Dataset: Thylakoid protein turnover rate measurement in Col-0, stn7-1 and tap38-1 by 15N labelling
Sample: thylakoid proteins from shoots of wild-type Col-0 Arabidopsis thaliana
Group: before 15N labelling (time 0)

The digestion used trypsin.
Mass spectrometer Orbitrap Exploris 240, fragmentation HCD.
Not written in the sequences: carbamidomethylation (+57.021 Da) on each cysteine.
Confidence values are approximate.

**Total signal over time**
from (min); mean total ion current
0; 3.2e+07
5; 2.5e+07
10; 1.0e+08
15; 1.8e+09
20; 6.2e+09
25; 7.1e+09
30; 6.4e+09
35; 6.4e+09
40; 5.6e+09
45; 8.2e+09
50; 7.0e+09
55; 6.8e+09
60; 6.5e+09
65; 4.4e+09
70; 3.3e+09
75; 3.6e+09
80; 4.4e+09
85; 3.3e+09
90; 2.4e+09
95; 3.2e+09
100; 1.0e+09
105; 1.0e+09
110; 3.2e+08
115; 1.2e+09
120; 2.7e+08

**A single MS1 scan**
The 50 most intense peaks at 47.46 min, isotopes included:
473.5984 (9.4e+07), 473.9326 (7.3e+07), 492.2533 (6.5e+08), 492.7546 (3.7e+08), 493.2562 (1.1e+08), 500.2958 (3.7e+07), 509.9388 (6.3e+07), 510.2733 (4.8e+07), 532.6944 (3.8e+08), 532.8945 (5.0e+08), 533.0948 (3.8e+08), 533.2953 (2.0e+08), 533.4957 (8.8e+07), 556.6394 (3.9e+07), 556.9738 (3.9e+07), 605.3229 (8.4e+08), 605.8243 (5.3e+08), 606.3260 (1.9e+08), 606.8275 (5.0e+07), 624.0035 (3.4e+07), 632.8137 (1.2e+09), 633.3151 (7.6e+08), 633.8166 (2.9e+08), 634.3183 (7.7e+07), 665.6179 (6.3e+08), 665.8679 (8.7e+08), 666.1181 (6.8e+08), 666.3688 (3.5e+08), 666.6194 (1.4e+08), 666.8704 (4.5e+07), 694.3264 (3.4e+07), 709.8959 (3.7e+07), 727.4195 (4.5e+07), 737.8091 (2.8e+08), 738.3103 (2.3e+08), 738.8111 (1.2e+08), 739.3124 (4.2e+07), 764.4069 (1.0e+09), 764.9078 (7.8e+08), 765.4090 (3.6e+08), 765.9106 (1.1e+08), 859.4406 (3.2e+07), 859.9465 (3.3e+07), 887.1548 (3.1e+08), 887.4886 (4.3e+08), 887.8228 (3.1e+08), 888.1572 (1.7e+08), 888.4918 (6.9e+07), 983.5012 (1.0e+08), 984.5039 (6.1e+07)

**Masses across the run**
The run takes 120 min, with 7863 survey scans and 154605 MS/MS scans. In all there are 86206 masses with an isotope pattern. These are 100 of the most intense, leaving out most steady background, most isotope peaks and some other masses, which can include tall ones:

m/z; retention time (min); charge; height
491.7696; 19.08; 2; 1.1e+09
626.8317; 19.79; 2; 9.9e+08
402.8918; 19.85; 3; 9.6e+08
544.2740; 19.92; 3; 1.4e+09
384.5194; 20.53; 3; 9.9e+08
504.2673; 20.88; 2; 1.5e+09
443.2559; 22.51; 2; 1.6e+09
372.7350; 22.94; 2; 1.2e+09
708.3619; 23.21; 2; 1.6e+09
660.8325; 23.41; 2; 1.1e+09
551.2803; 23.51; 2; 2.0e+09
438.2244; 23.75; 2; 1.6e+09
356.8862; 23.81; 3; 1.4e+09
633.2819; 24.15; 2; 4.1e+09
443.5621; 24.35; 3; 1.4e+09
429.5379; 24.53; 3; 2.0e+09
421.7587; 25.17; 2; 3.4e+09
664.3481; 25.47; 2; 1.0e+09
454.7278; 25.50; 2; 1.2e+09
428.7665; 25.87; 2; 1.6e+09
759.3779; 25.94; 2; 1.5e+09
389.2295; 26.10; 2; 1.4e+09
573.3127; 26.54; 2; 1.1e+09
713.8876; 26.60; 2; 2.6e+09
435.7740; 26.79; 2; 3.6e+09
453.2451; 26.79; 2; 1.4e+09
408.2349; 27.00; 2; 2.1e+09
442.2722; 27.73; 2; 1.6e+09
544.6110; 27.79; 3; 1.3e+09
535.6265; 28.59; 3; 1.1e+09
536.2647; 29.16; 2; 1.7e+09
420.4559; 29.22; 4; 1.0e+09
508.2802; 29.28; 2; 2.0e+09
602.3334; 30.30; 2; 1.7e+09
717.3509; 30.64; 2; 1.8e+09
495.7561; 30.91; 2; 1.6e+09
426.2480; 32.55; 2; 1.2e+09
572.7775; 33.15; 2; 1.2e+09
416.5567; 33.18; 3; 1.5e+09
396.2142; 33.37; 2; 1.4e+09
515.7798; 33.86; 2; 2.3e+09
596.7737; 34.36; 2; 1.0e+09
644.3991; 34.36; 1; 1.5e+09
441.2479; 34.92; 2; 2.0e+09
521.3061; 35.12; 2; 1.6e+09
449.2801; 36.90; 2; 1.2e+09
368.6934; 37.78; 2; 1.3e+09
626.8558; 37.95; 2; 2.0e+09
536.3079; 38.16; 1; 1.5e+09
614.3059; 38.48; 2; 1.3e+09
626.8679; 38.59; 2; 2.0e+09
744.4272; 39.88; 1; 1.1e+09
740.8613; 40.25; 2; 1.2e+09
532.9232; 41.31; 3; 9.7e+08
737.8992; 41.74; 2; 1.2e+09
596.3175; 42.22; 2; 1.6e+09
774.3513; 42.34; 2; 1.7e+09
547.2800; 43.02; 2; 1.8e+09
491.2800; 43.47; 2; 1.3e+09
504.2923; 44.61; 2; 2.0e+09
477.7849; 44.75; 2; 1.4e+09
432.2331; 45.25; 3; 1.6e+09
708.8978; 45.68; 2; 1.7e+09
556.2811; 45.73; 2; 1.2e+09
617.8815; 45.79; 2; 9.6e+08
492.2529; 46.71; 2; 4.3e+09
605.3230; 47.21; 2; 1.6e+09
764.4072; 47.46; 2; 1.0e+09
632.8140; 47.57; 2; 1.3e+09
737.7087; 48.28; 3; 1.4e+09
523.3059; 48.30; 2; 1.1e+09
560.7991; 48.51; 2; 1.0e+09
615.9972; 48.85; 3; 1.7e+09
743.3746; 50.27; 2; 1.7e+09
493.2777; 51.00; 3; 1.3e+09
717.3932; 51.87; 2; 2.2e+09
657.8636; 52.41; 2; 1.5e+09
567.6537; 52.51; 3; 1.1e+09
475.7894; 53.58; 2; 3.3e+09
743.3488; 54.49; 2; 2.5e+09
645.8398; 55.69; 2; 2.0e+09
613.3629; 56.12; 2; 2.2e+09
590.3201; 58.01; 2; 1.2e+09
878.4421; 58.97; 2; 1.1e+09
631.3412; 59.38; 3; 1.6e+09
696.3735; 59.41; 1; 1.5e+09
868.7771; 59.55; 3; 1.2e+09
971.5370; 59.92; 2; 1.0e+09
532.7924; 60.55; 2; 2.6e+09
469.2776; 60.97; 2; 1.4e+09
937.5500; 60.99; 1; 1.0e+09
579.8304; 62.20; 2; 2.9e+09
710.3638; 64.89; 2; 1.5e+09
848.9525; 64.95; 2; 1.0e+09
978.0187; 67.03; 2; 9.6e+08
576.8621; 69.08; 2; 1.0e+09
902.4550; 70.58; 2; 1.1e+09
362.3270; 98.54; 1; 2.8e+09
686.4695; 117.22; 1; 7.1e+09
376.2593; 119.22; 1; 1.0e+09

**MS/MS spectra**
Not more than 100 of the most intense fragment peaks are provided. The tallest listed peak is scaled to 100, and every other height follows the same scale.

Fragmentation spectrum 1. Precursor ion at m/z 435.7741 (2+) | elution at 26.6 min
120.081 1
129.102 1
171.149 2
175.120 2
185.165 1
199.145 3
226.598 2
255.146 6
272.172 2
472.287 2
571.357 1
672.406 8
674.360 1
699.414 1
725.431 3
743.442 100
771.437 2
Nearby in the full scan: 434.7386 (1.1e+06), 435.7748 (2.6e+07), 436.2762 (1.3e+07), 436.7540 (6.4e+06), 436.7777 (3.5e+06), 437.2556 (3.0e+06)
Sequence: VVSLSIPR
Posterior probability: 90%
Alternatives: VVLSVTPR (5%)
Identified fragments, assuming the first:
175.12	y1
272.17	y2
472.29	y4
672.41	y6
199.15	b2
255.15	y2-NH3
171.15	a2

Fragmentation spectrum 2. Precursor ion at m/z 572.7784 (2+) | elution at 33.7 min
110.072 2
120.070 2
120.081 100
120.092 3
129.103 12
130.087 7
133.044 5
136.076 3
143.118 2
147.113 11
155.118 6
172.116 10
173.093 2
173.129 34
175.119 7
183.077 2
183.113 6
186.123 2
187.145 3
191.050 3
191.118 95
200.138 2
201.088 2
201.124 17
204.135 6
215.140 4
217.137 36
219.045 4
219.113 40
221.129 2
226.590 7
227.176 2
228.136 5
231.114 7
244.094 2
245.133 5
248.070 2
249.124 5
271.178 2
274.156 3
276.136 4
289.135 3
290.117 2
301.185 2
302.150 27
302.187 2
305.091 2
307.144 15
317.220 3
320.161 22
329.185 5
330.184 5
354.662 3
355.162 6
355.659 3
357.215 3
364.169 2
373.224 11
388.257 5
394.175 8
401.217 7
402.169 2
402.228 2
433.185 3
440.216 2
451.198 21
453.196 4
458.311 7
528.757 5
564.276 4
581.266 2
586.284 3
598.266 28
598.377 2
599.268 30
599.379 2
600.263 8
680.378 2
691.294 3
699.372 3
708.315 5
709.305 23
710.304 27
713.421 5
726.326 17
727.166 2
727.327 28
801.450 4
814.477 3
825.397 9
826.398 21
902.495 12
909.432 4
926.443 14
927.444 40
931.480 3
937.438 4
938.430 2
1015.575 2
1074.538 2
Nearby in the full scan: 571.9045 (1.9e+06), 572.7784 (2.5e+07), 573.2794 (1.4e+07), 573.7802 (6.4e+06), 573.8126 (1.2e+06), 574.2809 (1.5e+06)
Sequence: AFTVQFGSCK
Posterior probability: 99%
Identified fragments:
147.11	y1
307.14	y2
394.18	y3
451.20	y4
598.27	y5
726.33	y6
825.40	y7
926.44	y8
219.11	b2
320.16	b3
129.10	y1-H2O
130.09	y1-NH3
289.14	y2-H2O
290.12	y2-NH3
433.19	y4-H2O
708.32	y6-H2O
709.31	y6-NH3
354.66	y6-H2O++
302.15	b3-H2O
401.22	b4-H2O
191.12	a2
173.13	internal TV-CO
183.11	internal TV-H2O
200.14	internal VQ-CO
201.12	internal TV
221.13	internal FT-CO
228.14	internal VQ
231.11	internal FT-H2O
248.07	internal SC
249.12	internal FT
276.14	internal QF
305.09	internal GSC
329.19	internal TVQ
120.08	imm F
133.04	imm C(cam)

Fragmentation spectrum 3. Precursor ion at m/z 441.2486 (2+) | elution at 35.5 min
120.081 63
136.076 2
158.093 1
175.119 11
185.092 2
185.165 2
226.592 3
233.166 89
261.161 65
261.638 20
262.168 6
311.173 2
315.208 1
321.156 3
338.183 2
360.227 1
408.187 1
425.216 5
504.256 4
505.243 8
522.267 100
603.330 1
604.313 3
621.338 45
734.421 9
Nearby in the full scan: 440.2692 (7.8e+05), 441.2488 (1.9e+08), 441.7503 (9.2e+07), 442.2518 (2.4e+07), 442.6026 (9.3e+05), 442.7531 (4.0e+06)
Sequence: FLVPSYR
Posterior probability: 99%
Identified fragments:
175.12	y1
338.18	y2
425.22	y3
522.27	y4
261.64	y4++
621.34	y5
311.17	y5++
734.42	y6
261.16	b2
360.23	b3
158.09	y1-NH3
321.16	y2-NH3
408.19	y3-NH3
504.26	y4-H2O
505.24	y4-NH3
603.33	y5-H2O
604.31	y5-NH3
233.17	a2
185.09	internal PS
120.08	imm F
136.08	imm Y

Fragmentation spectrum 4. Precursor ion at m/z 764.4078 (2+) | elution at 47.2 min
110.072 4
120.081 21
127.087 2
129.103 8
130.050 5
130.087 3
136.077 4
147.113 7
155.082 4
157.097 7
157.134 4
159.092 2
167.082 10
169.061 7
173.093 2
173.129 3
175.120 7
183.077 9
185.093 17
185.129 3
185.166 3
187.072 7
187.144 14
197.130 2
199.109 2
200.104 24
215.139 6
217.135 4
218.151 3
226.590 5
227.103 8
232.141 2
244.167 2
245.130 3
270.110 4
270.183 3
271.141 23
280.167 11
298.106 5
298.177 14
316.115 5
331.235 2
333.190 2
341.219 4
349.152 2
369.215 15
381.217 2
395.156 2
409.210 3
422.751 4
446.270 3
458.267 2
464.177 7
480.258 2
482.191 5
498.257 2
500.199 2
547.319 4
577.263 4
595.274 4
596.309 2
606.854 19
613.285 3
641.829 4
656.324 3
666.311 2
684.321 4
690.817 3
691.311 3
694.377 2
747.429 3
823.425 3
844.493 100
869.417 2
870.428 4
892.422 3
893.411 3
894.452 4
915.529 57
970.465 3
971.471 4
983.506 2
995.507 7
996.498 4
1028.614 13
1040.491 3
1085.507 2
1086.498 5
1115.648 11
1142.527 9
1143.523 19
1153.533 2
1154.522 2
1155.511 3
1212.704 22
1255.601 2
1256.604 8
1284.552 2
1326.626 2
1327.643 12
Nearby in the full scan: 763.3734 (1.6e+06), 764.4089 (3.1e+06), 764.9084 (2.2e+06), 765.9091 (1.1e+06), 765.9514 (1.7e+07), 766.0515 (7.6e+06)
Sequence: EGEPSIAPSLTLTGR
Posterior probability: 99%
Identified fragments:
175.12	y1
232.14	y2
333.19	y3
446.27	y4
547.32	y5
844.49	y8
422.75	y8++
915.53	y9
458.27	y9++
1028.61	y10
1115.65	y11
1212.70	y12
606.85	y12++
187.07	b2
316.12	b3
500.20	b5
613.29	b6
684.32	b7
169.06	b2-H2O
298.11	b3-H2O
395.16	b4-H2O
482.19	b5-H2O
595.27	b6-H2O
666.31	b7-H2O
656.32	a7
157.10	internal PS-CO
157.13	internal IA-CO
167.08	internal PS-H2O
185.09	internal PS
185.13	internal IA
187.14	internal LT-CO
197.13	internal LT-H2O
199.11	internal EP-CO
215.14	internal LT
227.10	internal EP
280.17	internal PSI-H2O
298.18	internal PSI
369.22	internal PSIA
Probably mixed in: AQALGDTSSLEFMR, 2+, precursor 763.37. Ions: b2 200.10, b3 271.14, y7 869.42, y8 970.47, y10 1142.53, y11 1255.60

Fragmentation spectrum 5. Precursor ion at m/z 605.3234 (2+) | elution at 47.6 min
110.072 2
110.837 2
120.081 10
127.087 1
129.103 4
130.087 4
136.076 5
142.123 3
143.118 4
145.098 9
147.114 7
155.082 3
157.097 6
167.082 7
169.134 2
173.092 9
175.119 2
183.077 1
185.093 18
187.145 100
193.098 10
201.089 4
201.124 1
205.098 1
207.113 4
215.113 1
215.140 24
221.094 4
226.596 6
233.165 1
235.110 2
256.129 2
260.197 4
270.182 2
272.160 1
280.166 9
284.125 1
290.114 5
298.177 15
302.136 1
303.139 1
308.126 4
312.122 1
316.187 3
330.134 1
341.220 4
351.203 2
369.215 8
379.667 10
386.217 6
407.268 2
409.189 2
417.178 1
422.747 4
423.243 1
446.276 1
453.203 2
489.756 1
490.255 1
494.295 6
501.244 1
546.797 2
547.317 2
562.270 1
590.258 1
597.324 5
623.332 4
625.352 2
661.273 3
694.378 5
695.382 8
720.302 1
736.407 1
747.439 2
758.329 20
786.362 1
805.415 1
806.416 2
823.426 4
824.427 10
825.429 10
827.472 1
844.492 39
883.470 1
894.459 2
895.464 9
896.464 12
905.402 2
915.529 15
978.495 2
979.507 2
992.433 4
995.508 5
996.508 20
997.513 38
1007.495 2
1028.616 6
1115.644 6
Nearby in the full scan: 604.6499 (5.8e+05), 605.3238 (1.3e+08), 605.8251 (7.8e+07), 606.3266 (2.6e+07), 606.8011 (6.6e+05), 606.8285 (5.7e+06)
Sequence: TLTAEAESFLK
Posterior probability: 99%
Identified fragments:
147.11	y1
260.20	y2
407.27	y3
494.30	y4
694.38	y6
823.43	y7
894.46	y8
995.51	y9
215.14	b2
316.19	b3
129.10	y1-H2O
130.09	y1-NH3
805.42	y7-H2O
298.18	b3-H2O
369.22	b4-H2O
187.15	a2
284.13	internal TAE-H2O
302.14	internal TAE
120.08	imm F

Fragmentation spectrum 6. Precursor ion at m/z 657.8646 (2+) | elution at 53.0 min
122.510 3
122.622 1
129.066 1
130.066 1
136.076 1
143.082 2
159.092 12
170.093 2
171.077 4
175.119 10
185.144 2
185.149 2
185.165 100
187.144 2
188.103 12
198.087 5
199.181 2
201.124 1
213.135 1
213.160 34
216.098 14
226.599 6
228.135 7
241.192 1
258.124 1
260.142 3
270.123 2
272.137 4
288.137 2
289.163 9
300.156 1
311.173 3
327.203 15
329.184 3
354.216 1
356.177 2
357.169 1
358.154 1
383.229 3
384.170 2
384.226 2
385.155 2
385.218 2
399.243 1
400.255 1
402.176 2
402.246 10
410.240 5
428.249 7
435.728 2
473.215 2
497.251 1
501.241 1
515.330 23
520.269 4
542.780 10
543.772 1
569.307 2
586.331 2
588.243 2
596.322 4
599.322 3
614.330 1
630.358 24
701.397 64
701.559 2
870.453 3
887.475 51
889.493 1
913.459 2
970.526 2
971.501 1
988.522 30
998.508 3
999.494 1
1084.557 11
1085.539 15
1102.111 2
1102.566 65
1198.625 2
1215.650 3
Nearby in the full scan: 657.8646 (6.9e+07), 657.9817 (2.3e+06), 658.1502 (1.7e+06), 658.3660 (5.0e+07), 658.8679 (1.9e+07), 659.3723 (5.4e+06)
Sequence: VINTWADIINR
Posterior probability: 99%
Identified fragments:
175.12	y1
289.16	y2
402.25	y3
515.33	y4
630.36	y5
701.40	y6
887.48	y7
988.52	y8
1102.57	y9
1215.65	y10
213.16	b2
327.20	b3
428.25	b4
614.33	b5
272.14	y2-NH3
385.22	y3-NH3
870.45	y7-NH3
435.73	y7-NH3++
971.50	y8-NH3
1084.56	y9-H2O
1085.54	y9-NH3
542.78	y9-H2O++
1198.63	y10-NH3
599.32	y10-H2O++
410.24	b4-H2O
596.32	b5-H2O
185.17	a2
400.26	a4
586.33	a5
188.10	internal NT-CO
198.09	internal NT-H2O
216.10	internal NT
228.14	internal IN
258.12	internal WA
260.14	internal TW-CO
270.12	internal TW-H2O
288.14	internal TW
300.16	internal ADI
311.17	internal INT-H2O
329.18	internal INT
384.17	internal NTW-H2O
402.18	internal NTW
473.22	internal NTWA
159.09	imm W

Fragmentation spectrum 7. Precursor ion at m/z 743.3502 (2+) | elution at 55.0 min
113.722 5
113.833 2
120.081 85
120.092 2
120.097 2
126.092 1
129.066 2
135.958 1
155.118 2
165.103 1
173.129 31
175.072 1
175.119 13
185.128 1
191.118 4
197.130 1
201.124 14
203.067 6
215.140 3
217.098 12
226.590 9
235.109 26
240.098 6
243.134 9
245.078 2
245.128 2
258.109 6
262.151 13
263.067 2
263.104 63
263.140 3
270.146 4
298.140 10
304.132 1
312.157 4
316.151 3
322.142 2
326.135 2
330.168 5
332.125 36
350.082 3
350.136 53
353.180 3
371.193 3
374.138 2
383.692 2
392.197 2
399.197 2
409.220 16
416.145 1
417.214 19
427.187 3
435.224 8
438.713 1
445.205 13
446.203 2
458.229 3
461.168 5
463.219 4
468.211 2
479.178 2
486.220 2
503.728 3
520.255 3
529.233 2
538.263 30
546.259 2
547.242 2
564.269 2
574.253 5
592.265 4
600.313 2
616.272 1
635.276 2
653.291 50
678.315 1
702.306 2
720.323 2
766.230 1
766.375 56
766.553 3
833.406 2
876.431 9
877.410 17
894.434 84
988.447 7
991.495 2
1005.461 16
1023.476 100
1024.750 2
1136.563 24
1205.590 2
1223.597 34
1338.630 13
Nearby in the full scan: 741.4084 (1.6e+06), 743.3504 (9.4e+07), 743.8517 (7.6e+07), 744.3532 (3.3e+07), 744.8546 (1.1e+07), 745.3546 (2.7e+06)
Sequence: FDSLEQLDEFSR
Posterior probability: 99%
Identified fragments:
175.12	y1
262.15	y2
409.22	y3
538.26	y4
653.29	y5
766.38	y6
383.69	y6++
894.43	y7
1023.48	y8
1136.56	y9
1223.60	y10
1338.63	y11
263.10	b2
350.14	b3
463.22	b4
592.27	b5
720.32	b6
833.41	b7
245.13	y2-NH3
392.20	y3-NH3
520.26	y4-H2O
635.28	y5-H2O
876.43	y7-H2O
877.41	y7-NH3
438.71	y7-H2O++
1005.46	y8-H2O
503.73	y8-NH3++
1205.59	y10-H2O
332.13	b3-H2O
445.21	b4-H2O
574.25	b5-H2O
702.31	b6-H2O
235.11	a2
322.14	a3
435.22	a4
564.27	a5
173.13	internal SL-CO
175.07	internal DS-CO
201.12	internal SL
203.07	internal DS
215.14	internal LE-CO
240.10	internal EQ-H2O
243.13	internal LE
245.08	internal DE
258.11	internal EQ
298.14	internal DSL-H2O
312.16	internal SLE-H2O
316.15	internal DSL
330.17	internal SLE
353.18	internal LEQ-H2O
371.19	internal LEQ
458.23	internal SLEQ
479.18	internal DEFS
486.22	internal EQLD
120.08	imm F

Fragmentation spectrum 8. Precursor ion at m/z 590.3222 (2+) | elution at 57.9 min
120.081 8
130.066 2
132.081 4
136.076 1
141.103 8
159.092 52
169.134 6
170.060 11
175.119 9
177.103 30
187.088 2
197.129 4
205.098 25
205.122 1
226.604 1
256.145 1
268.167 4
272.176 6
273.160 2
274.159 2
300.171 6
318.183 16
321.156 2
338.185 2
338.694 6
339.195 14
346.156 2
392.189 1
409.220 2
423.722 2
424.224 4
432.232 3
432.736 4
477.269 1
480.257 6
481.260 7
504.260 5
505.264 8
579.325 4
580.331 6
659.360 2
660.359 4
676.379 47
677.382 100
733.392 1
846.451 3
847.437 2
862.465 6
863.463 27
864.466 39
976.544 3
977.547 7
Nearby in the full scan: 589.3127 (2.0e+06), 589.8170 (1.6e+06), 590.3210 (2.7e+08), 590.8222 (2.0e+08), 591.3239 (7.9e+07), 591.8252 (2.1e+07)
Sequence: GFIWPVAAYR
Posterior probability: 99%
Identified fragments:
175.12	y1
338.19	y2
409.22	y3
480.26	y4
579.33	y5
676.38	y6
338.69	y6++
862.47	y7
205.10	b2
318.18	b3
504.26	b4
321.16	y2-NH3
187.09	b2-H2O
300.17	b3-H2O
177.10	a2
169.13	internal PV-CO
197.13	internal PV
268.17	internal PVA
120.08	imm F
136.08	imm Y
159.09	imm W

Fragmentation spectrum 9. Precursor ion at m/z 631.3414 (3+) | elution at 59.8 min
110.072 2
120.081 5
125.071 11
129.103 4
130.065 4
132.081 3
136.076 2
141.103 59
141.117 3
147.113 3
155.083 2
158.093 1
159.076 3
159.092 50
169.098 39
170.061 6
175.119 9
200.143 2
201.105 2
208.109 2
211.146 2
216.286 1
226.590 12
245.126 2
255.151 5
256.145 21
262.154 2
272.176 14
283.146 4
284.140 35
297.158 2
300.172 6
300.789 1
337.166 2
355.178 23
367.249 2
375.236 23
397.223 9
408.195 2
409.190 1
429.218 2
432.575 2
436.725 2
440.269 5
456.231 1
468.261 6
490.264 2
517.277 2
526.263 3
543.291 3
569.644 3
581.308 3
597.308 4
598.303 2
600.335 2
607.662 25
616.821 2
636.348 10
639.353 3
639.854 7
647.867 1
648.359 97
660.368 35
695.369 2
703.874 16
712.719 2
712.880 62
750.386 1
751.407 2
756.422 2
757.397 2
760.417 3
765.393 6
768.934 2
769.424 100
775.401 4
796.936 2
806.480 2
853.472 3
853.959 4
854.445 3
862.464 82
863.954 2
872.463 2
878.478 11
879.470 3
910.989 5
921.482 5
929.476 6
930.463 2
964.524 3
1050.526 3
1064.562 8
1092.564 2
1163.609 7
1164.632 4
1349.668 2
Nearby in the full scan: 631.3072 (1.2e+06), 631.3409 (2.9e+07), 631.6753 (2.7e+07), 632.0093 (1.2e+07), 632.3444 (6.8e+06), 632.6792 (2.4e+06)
Sequence: APWLEPLRGPN(+0.98)GLDLSR
Posterior probability: 99%
Identified fragments:
175.12	y1
262.15	y2
375.24	y3
490.26	y4
660.37	y6
775.40	y7
436.73	y8++
929.48	y9
543.29	y10++
648.36	y12++
712.88	y13++
769.42	y14++
862.46	y15++
910.99	y16++
607.66	y16+++
169.10	b2
355.18	b3
468.26	b4
597.31	b5
616.82	b11++
158.09	y1-NH3
245.13	y2-NH3
854.45	y8-H2O
456.23	y9-H2O++
639.35	y12-H2O++
639.85	y12-NH3++
703.87	y13-H2O++
760.42	y14-H2O++
853.96	y15-NH3++
337.17	b3-H2O
750.39	b14-H2O++
141.10	a2
440.27	a4
155.08	internal GP
211.15	internal PL
256.15	internal PW-CO
272.18	internal WL-CO
284.14	internal PW
300.17	internal WL
367.25	internal PLR
397.22	internal PWL
429.22	internal WLE
636.35	internal PLRGPN(+0.98)
159.09	imm W

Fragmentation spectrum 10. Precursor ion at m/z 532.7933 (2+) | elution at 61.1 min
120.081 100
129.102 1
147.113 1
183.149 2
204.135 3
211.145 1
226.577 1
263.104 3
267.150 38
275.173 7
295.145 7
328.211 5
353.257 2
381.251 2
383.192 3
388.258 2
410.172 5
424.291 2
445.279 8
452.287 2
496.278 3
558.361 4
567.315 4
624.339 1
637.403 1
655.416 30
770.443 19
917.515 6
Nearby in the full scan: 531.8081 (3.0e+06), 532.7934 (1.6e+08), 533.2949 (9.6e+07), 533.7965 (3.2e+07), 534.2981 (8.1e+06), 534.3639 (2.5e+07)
Sequence: FFDPLGLAGK
Posterior probability: 99%
Identified fragments:
147.11	y1
204.14	y2
275.17	y3
388.26	y4
445.28	y5
558.36	y6
655.42	y7
328.21	y7++
770.44	y8
917.52	y9
295.15	b2
410.17	b3
129.10	y1-H2O
267.15	a2
183.15	internal PL-CO
211.15	internal PL
263.10	internal FD
381.25	internal PLGL
383.19	internal DPLG
452.29	internal PLGLA
120.08	imm F

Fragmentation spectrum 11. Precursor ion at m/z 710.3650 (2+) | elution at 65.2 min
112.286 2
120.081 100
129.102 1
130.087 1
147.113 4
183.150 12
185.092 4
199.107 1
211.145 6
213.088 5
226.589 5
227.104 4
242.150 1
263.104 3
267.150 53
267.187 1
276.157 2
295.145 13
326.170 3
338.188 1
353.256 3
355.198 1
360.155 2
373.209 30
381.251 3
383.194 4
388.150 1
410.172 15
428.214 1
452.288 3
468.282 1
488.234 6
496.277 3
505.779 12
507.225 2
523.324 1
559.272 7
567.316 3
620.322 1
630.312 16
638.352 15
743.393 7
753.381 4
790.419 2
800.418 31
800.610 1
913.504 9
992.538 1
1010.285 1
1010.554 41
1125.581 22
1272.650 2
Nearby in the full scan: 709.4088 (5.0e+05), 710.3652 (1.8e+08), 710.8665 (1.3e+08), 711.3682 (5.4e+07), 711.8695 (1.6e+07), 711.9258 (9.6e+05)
Sequence: FFDPLGLAADPEK
Posterior probability: 99%
Identified fragments:
147.11	y1
276.16	y2
373.21	y3
488.23	y4
559.27	y5
630.31	y6
743.39	y7
800.42	y8
913.50	y9
1010.55	y10
505.78	y10++
1125.58	y11
1272.65	y12
295.15	b2
410.17	b3
507.23	b4
790.42	b7
129.10	y1-H2O
130.09	y1-NH3
355.20	y3-H2O
992.54	y10-H2O
267.15	a2
183.15	internal PL-CO
185.09	internal DP-CO
199.11	internal PE-CO
211.15	internal PL
213.09	internal DP
227.10	internal PE
242.15	internal GLA
263.10	internal FD
326.17	internal DPL
360.16	internal FDP
381.25	internal PLGL
383.19	internal DPLG
452.29	internal PLGLA
523.32	internal PLGLAA
120.08	imm F

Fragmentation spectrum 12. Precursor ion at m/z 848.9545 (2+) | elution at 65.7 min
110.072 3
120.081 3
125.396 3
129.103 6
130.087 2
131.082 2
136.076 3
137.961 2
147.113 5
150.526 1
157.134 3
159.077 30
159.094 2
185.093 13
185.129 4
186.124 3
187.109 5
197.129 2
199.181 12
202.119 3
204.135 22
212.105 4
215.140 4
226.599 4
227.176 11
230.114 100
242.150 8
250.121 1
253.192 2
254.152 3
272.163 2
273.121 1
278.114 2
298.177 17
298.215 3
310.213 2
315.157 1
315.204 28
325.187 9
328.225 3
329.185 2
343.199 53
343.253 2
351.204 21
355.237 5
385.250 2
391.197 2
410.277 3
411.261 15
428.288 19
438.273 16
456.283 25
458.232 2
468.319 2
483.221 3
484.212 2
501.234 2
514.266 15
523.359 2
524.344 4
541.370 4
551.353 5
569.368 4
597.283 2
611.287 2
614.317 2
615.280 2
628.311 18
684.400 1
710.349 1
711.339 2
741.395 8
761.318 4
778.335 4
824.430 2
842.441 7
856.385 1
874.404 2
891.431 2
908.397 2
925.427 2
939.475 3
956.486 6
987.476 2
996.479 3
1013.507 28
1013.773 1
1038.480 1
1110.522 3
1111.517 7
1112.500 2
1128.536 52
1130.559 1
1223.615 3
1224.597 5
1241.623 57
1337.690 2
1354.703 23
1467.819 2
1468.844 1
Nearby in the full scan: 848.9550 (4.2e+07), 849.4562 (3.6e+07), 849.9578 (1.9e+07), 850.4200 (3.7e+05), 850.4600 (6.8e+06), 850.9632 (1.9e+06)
Sequence: TGALLLDGNTLNYFGK
Posterior probability: 99%
Identified fragments:
147.11	y1
204.14	y2
351.20	y3
514.27	y4
628.31	y5
741.40	y6
842.44	y7
1013.51	y9
1128.54	y10
1241.62	y11
1354.70	y12
159.08	b2
230.11	b3
343.20	b4
456.28	b5
569.37	b6
684.40	b7
129.10	y1-H2O
130.09	y1-NH3
186.12	y2-H2O
187.11	y2-NH3
611.29	y5-NH3
824.43	y7-H2O
996.48	y9-NH3
1110.52	y10-H2O
1111.52	y10-NH3
1223.62	y11-H2O
1224.60	y11-NH3
212.11	b3-H2O
325.19	b4-H2O
438.27	b5-H2O
551.35	b6-H2O
939.48	b10-NH3
131.08	a2
202.12	a3
315.20	a4
428.29	a5
541.37	a6
157.13	internal AL-CO
185.13	internal AL
197.13	internal TL-H2O
199.18	internal LL-CO
215.14	internal TL
227.18	internal LL
242.15	internal GAL
250.12	internal NY-CO
273.12	internal GNT
278.11	internal NY
298.22	internal ALL
329.19	internal NTL
355.24	internal GALL
391.20	internal LNY
120.08	imm F
136.08	imm Y

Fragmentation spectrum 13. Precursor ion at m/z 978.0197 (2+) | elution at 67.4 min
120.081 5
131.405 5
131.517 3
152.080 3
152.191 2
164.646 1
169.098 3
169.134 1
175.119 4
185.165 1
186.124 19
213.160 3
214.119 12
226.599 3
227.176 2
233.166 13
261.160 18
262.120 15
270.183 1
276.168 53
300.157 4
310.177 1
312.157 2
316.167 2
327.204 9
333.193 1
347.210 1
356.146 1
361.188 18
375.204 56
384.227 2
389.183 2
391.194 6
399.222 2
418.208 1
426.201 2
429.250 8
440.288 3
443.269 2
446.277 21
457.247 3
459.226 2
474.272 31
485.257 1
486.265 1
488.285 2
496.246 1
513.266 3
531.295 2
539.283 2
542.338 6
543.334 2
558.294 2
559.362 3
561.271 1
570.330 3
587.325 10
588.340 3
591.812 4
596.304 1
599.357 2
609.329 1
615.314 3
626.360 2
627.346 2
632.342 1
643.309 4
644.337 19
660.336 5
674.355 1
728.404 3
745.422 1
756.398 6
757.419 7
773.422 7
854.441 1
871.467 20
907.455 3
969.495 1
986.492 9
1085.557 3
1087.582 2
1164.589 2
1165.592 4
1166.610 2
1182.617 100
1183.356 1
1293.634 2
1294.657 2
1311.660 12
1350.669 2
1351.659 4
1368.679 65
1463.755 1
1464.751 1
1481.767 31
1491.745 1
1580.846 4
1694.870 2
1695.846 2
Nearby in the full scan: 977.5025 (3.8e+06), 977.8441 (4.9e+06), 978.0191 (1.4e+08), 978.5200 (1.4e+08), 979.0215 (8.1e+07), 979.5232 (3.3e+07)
Sequence: IFNVLGEPVDNLGPVDTR
Posterior probability: 99%
Identified fragments:
175.12	y1
276.17	y2
391.19	y3
644.34	y6
757.42	y7
871.47	y8
986.49	y9
1085.56	y10
1182.62	y11
591.81	y11++
1311.66	y12
1368.68	y13
1481.77	y14
1580.85	y15
1694.87	y16
261.16	b2
375.20	b3
474.27	b4
773.42	b7
854.44	y8-NH3
1165.59	y11-NH3
1350.67	y13-H2O
1351.66	y13-NH3
1463.76	y14-H2O
1464.75	y14-NH3
457.25	b4-NH3
570.33	b5-NH3
627.35	b6-NH3
756.40	b7-NH3
233.17	a2
347.21	a3
446.28	a4
745.42	a7
969.50	precursor-NH3++
185.17	internal VL-CO
186.12	internal NV-CO
213.16	internal VL
214.12	internal NV
262.12	internal FN
270.18	internal VLG
300.16	internal LGE
312.16	internal PVD
327.20	internal NVL
361.19	internal FNV
384.23	internal NVLG
399.22	internal VLGE
426.20	internal PVDN
539.28	internal PVDNL
596.30	internal PVDNLG
120.08	imm F

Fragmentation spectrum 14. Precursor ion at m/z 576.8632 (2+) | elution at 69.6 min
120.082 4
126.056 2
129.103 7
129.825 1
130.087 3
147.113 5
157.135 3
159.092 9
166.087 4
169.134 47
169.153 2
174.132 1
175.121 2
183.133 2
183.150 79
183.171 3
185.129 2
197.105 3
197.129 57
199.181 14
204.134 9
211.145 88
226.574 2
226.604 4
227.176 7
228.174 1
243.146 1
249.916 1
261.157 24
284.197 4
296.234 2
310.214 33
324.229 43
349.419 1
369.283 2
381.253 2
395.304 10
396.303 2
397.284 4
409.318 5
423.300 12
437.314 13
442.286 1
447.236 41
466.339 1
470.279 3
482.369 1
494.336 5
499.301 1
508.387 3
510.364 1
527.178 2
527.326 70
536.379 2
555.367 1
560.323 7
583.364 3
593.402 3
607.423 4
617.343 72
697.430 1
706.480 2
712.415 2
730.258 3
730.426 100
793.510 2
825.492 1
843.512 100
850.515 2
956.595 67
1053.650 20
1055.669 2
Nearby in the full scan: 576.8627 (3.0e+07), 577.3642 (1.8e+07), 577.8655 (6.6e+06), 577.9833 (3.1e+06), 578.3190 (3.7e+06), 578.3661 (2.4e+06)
Sequence: VPLILGIWGGK
Posterior probability: 99%
Identified fragments:
147.11	y1
204.13	y2
261.16	y3
447.24	y4
560.32	y5
617.34	y6
730.43	y7
843.51	y8
956.60	y9
1053.65	y10
527.33	y10++
197.13	b2
310.21	b3
423.30	b4
536.38	b5
593.40	b6
129.10	y1-H2O
130.09	y1-NH3
243.15	y3-H2O
169.13	a2
395.30	a4
508.39	a5
183.15	internal PL-CO
199.18	internal LI-CO
211.15	internal PL
227.18	internal LI
284.20	internal ILG
324.23	internal PLI
397.28	internal LILG
437.31	internal PLIL
470.28	internal LGIW
494.34	internal PLILG
607.42	internal PLILGI
159.09	imm W

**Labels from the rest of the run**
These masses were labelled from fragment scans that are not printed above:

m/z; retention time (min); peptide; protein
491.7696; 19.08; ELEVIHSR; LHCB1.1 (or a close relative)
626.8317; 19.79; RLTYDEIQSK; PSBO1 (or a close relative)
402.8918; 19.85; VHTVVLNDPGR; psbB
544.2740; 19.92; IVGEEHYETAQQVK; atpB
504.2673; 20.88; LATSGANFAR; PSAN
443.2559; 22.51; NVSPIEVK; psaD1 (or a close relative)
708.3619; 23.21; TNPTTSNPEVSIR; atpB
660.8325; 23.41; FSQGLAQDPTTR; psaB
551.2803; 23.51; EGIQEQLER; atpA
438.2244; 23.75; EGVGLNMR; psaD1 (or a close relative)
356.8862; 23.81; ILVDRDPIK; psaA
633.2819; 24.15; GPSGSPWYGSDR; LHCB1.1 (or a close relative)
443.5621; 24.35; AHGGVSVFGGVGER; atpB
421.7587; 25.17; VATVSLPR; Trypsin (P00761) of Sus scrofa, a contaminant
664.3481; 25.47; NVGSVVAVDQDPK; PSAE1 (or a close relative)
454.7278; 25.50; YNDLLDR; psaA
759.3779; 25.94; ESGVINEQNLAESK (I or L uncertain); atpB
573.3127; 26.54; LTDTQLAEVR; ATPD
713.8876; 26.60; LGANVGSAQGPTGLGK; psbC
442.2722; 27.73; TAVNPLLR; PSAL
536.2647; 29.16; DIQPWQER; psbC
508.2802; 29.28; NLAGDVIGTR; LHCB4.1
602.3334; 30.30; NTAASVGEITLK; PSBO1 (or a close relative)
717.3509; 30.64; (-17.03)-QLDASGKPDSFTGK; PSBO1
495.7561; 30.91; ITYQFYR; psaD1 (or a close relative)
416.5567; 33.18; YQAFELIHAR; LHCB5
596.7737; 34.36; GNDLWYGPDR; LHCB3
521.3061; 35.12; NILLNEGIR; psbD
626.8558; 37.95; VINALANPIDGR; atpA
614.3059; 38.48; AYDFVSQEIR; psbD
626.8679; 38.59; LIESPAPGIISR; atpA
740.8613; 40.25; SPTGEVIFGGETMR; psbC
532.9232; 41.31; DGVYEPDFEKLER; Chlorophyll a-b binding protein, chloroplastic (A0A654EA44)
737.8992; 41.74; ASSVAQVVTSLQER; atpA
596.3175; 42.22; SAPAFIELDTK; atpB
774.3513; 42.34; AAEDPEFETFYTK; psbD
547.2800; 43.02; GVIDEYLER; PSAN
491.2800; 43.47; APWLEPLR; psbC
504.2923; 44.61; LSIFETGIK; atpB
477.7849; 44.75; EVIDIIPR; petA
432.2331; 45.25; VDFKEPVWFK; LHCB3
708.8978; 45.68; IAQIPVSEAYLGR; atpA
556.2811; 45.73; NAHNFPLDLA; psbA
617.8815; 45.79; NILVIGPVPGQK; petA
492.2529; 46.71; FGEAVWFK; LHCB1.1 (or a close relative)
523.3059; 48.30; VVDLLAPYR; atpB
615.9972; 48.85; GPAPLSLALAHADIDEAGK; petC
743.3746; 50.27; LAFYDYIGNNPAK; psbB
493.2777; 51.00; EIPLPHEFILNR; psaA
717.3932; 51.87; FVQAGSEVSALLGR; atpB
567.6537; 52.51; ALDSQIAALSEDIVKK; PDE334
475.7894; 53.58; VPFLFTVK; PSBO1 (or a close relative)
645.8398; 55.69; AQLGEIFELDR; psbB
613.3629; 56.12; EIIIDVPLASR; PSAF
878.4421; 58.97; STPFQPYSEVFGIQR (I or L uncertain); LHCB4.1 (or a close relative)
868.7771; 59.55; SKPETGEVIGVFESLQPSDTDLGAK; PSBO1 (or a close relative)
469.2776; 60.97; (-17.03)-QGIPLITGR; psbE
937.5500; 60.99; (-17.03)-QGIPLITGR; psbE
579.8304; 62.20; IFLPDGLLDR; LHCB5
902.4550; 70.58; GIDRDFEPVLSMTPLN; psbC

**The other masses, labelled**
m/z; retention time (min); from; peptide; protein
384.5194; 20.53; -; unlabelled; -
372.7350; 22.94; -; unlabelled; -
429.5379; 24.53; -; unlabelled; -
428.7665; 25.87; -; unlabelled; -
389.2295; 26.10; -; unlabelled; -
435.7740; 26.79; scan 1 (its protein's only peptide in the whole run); VVSLSIPR; ZAR1 (rests on one peptide)
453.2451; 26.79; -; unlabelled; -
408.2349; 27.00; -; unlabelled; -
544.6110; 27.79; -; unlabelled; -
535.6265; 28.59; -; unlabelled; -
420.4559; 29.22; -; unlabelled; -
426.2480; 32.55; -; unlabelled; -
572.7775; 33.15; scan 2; AFTVQFGSCK; PSAN
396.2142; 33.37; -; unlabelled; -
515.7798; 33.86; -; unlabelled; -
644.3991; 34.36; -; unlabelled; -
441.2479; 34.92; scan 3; FLVPSYR; PSBO1 (or a close relative)
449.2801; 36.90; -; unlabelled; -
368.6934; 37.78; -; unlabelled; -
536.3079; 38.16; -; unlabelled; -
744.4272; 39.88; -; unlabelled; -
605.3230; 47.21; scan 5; TLTAEAESFLK; atpA
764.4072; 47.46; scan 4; EGEPSIAPSLTLTGR; PSAL
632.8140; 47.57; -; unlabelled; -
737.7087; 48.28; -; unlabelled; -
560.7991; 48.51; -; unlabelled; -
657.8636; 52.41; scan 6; VINTWADIINR; psbA
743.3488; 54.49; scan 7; FDSLEQLDEFSR; psbE
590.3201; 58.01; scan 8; GFIWPVAAYR; PSAF
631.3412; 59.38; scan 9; APWLEPLRGPN(+0.98)GLDLSR; psbC
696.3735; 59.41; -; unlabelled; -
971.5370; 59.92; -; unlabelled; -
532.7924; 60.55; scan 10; FFDPLGLAGK; Chlorophyll a-b binding protein, chloroplastic (A0A654EA44)
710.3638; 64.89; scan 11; FFDPLGLAADPEK; LHCB4.1
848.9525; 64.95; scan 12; TGALLLDGNTLNYFGK; LHCB5
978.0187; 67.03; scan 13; IFNVLGEPVDNLGPVDTR; atpB
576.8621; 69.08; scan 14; VPLILGIWGGK; RCA
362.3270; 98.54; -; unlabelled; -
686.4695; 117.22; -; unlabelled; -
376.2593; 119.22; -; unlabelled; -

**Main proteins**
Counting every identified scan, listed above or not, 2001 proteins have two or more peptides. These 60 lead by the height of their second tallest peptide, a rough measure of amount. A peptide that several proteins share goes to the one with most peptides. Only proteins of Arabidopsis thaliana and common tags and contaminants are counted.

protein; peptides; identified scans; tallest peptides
Chlorophyll a-b binding protein 2, chloroplastic (LHCB1.1, P0CJ48); 107; 864; 4.3e+09 4.1e+09 1.8e+09
ATP synthase subunit beta, chloroplastic (atpB, P19366); 146; 1385; 2.5e+09 2.2e+09 2.0e+09
ATP synthase subunit alpha, chloroplastic (atpA, P56757); 87; 655; 2.0e+09 2.0e+09 2.0e+09
Oxygen-evolving enhancer protein 1-1, chloroplastic (PSBO1, P23321); 62; 320; 3.3e+09 2.0e+09 1.8e+09
Photosystem II CP47 reaction center protein (psbB, P56777); 78; 581; 2.0e+09 1.7e+09 9.6e+08
Photosystem II CP43 reaction center protein (psbC, P56778); 69; 408; 2.6e+09 1.7e+09 1.6e+09
Photosystem II D2 protein (psbD, P56761); 38; 351; 1.7e+09 1.6e+09 1.3e+09
Photosystem I reaction center subunit II-1, chloroplastic (psaD1, Q9S7H1); 39; 248; 1.6e+09 1.6e+09 1.6e+09
Chlorophyll a-b binding protein CP26, chloroplastic (LHCB5, Q9XF89); 92; 655; 2.9e+09 1.5e+09 1.0e+09
Chlorophyll a-b binding protein CP29.1, chloroplastic (LHCB4.1, Q07473); 51; 376; 2.0e+09 1.5e+09 1.1e+09
Photosystem I reaction center subunit N, chloroplastic (PSAN, P49107); 19; 80; 1.8e+09 1.5e+09 1.2e+09
Cytochrome b559 subunit alpha (psbE, P56779); 5; 84; 2.5e+09 1.4e+09 5.5e+08
Photosystem I P700 chlorophyll a apoprotein A1 (psaA, P56766); 76; 313; 1.4e+09 1.3e+09 1.2e+09
Photosystem II protein D1 (psbA, P83755); 22; 221; 1.5e+09 1.2e+09 1.1e+09
Photosystem I reaction center subunit III, chloroplastic (PSAF, Q9SHE8); 25; 139; 2.2e+09 1.2e+09 8.9e+08
Chlorophyll a-b binding protein 3, chloroplastic (LHCB3, Q9S7M0); 55; 202; 1.6e+09 1.0e+09 3.0e+08
Photosystem I reaction center subunit XI, chloroplastic (PSAL, Q9SUI4); 30; 122; 1.6e+09 1.0e+09 6.2e+08
Chlorophyll a-b binding protein, chloroplastic (AN1_LOCUS1714, A0A654EA44); 37; 250; 2.6e+09 9.7e+08 7.2e+08
Cytochrome f (petA, P56771); 52; 209; 1.4e+09 9.6e+08 9.2e+08
Trypsin (P00761, Sus scrofa), a common contaminant; 28; 130; 3.4e+09 8.6e+08 4.0e+08
Photosystem I P700 chlorophyll a apoprotein A2 (psaB, P56767); 83; 359; 1.1e+09 8.2e+08 5.9e+08
ATP synthase gamma chain 1, chloroplastic (ATPC1, Q01908); 45; 203; 8.7e+08 8.1e+08 7.5e+08
Photosystem I reaction center subunit IV A, chloroplastic (PSAE1, Q9S831); 23; 65; 1.0e+09 7.2e+08 6.7e+08
ATP synthase epsilon chain, chloroplastic (atpE, P09468); 30; 162; 8.6e+08 7.1e+08 4.8e+08
Photosystem II 22 kDa protein, chloroplastic (PSBS, Q9XF91); 24; 181; 8.8e+08 6.7e+08 3.0e+08
Cytochrome b6-f complex iron-sulfur subunit, chloroplastic (petC, Q9ZR03); 39; 211; 1.7e+09 6.6e+08 5.9e+08
ATP synthase subunit b, chloroplastic (atpF, P56759); 25; 193; 6.8e+08 6.6e+08 6.4e+08
ATP synthase subunit delta, chloroplastic (ATPD, Q9SSS9); 38; 235; 1.1e+09 6.4e+08 6.2e+08
Ribulose bisphosphate carboxylase/oxygenase activase, chloroplastic (RCA, P10896); 81; 570; 1.0e+09 6.0e+08 5.8e+08
AT4g32260/F10M6_100 (PDE334, Q42139); 18; 93; 1.1e+09 5.9e+08 4.2e+08
Chlorophyll a-b binding protein 6, chloroplastic (LHCA1, Q01667); 32; 156; 7.3e+08 5.6e+08 3.5e+08
Photosystem I chlorophyll a/b-binding protein 3-1, chloroplastic (LHCA3, Q9SY97); 34; 236; 6.8e+08 5.1e+08 4.7e+08
Chlorophyll a-b binding protein 2.4, chloroplastic (LHCB2.4, Q9XF87); 47; 241; 9.0e+08 4.7e+08 4.1e+08
Cytochrome b6 (petB, P56773); 9; 85; 9.5e+08 3.8e+08 3.4e+08
Photosystem I reaction center subunit V, chloroplastic (PSAG, Q9S7N7); 14; 80; 8.0e+08 3.6e+08 6.5e+07
Oxygen-evolving enhancer protein 2-1, chloroplastic (PSBP1, Q42029); 18; 88; 4.0e+08 3.3e+08 2.1e+08
Photosystem I iron-sulfur center (psaC, P62090); 15; 106; 9.3e+08 3.1e+08 2.8e+08
Chlorophyll a-b binding protein 4, chloroplastic (LHCA4, P27521); 48; 356; 9.2e+08 2.8e+08 2.6e+08
Ferredoxin--NADP reductase, leaf isozyme 1, chloroplastic (LFNR1, Q9FKW6); 35; 142; 3.5e+08 2.7e+08 2.6e+08
ATP-dependent zinc metalloprotease FTSH 1, chloroplastic (FTSH1, Q39102); 44; 153; 3.1e+08 2.6e+08 2.3e+08
Oxygen-evolving enhancer protein 3-1, chloroplastic (PSBQ1, Q9XFT3); 18; 55; 2.4e+08 2.4e+08 1.9e+08
Ferredoxin--NADP reductase, leaf isozyme 2, chloroplastic (LFNR2, Q8W493); 40; 184; 3.1e+08 2.3e+08 1.5e+08
Photosystem I chlorophyll a/b-binding protein 2, chloroplastic (LHCA2, Q9SYW8); 30; 109; 3.1e+08 2.3e+08 1.7e+08
Calcium sensing receptor, chloroplastic (CAS, Q9FN48); 25; 102; 2.6e+08 2.2e+08 1.0e+08
Protein CURVATURE THYLAKOID 1A, chloroplastic (CURT1A, O04616); 17; 53; 3.6e+08 2.2e+08 1.6e+08
Oxygen-evolving enhancer protein 1-2, chloroplastic (PSBO2, Q9S841); 11; 31; 7.6e+08 2.1e+08 1.2e+08
ATP-dependent zinc metalloprotease FTSH 2, chloroplastic (FTSH2, O80860); 56; 203; 2.7e+08 2.0e+08 1.5e+08
Chlorophyll a-b binding protein CP29.2, chloroplastic (LHCB4.2, Q9XF88); 14; 152; 5.0e+08 2.0e+08 1.6e+08
Protein PLASTID TRANSCRIPTIONALLY ACTIVE 16, chloroplastic (PTAC16, Q9STF2); 43; 138; 2.8e+08 2.0e+08 1.7e+08
Albumin (ALB, P02769, Bos taurus), a common contaminant; 58; 145; 2.0e+08 1.9e+08 1.5e+08
Ribulose bisphosphate carboxylase small subunit 2B, chloroplastic (RBCS-2B, P10797) (or a close relative); 13; 34; 2.0e+08 1.9e+08 6.9e+07
ATP synthase subunit a, chloroplastic (atpI, P56758); 9; 31; 3.1e+08 1.8e+08 9.8e+07
Thylakoid lumenal 29 kDa protein, chloroplastic (TL29, P82281); 24; 81; 2.0e+08 1.7e+08 1.5e+08
Photosystem II 10 kDa polypeptide, chloroplastic (PSBR, P27202); 11; 96; 1.7e+08 1.6e+08 9.2e+07
Plastid-lipid-associated protein 6, chloroplastic (PAP6, Q9LW57); 17; 49; 1.6e+08 1.6e+08 1.5e+08
Lipoxygenase 2, chloroplastic (LOX2, P38418); 68; 195; 1.9e+08 1.5e+08 1.0e+08
Histone H2B.10 (At5g22880, Q9FFC0); 7; 43; 2.0e+08 1.4e+08 2.7e+07
Protein CURVATURE THYLAKOID 1B, chloroplastic (CURT1B, Q8LCA1); 12; 41; 2.3e+08 1.4e+08 1.6e+07
Photosystem II repair protein PSB27-H1, chloroplastic (PSB27-1, Q9LR64); 9; 32; 1.7e+08 1.4e+08 1.1e+08
Wiskott-aldrich syndrome family protein, putative (DUF1118) (RIQ1, Q9SD79); 3; 5; 1.9e+08 1.4e+08 0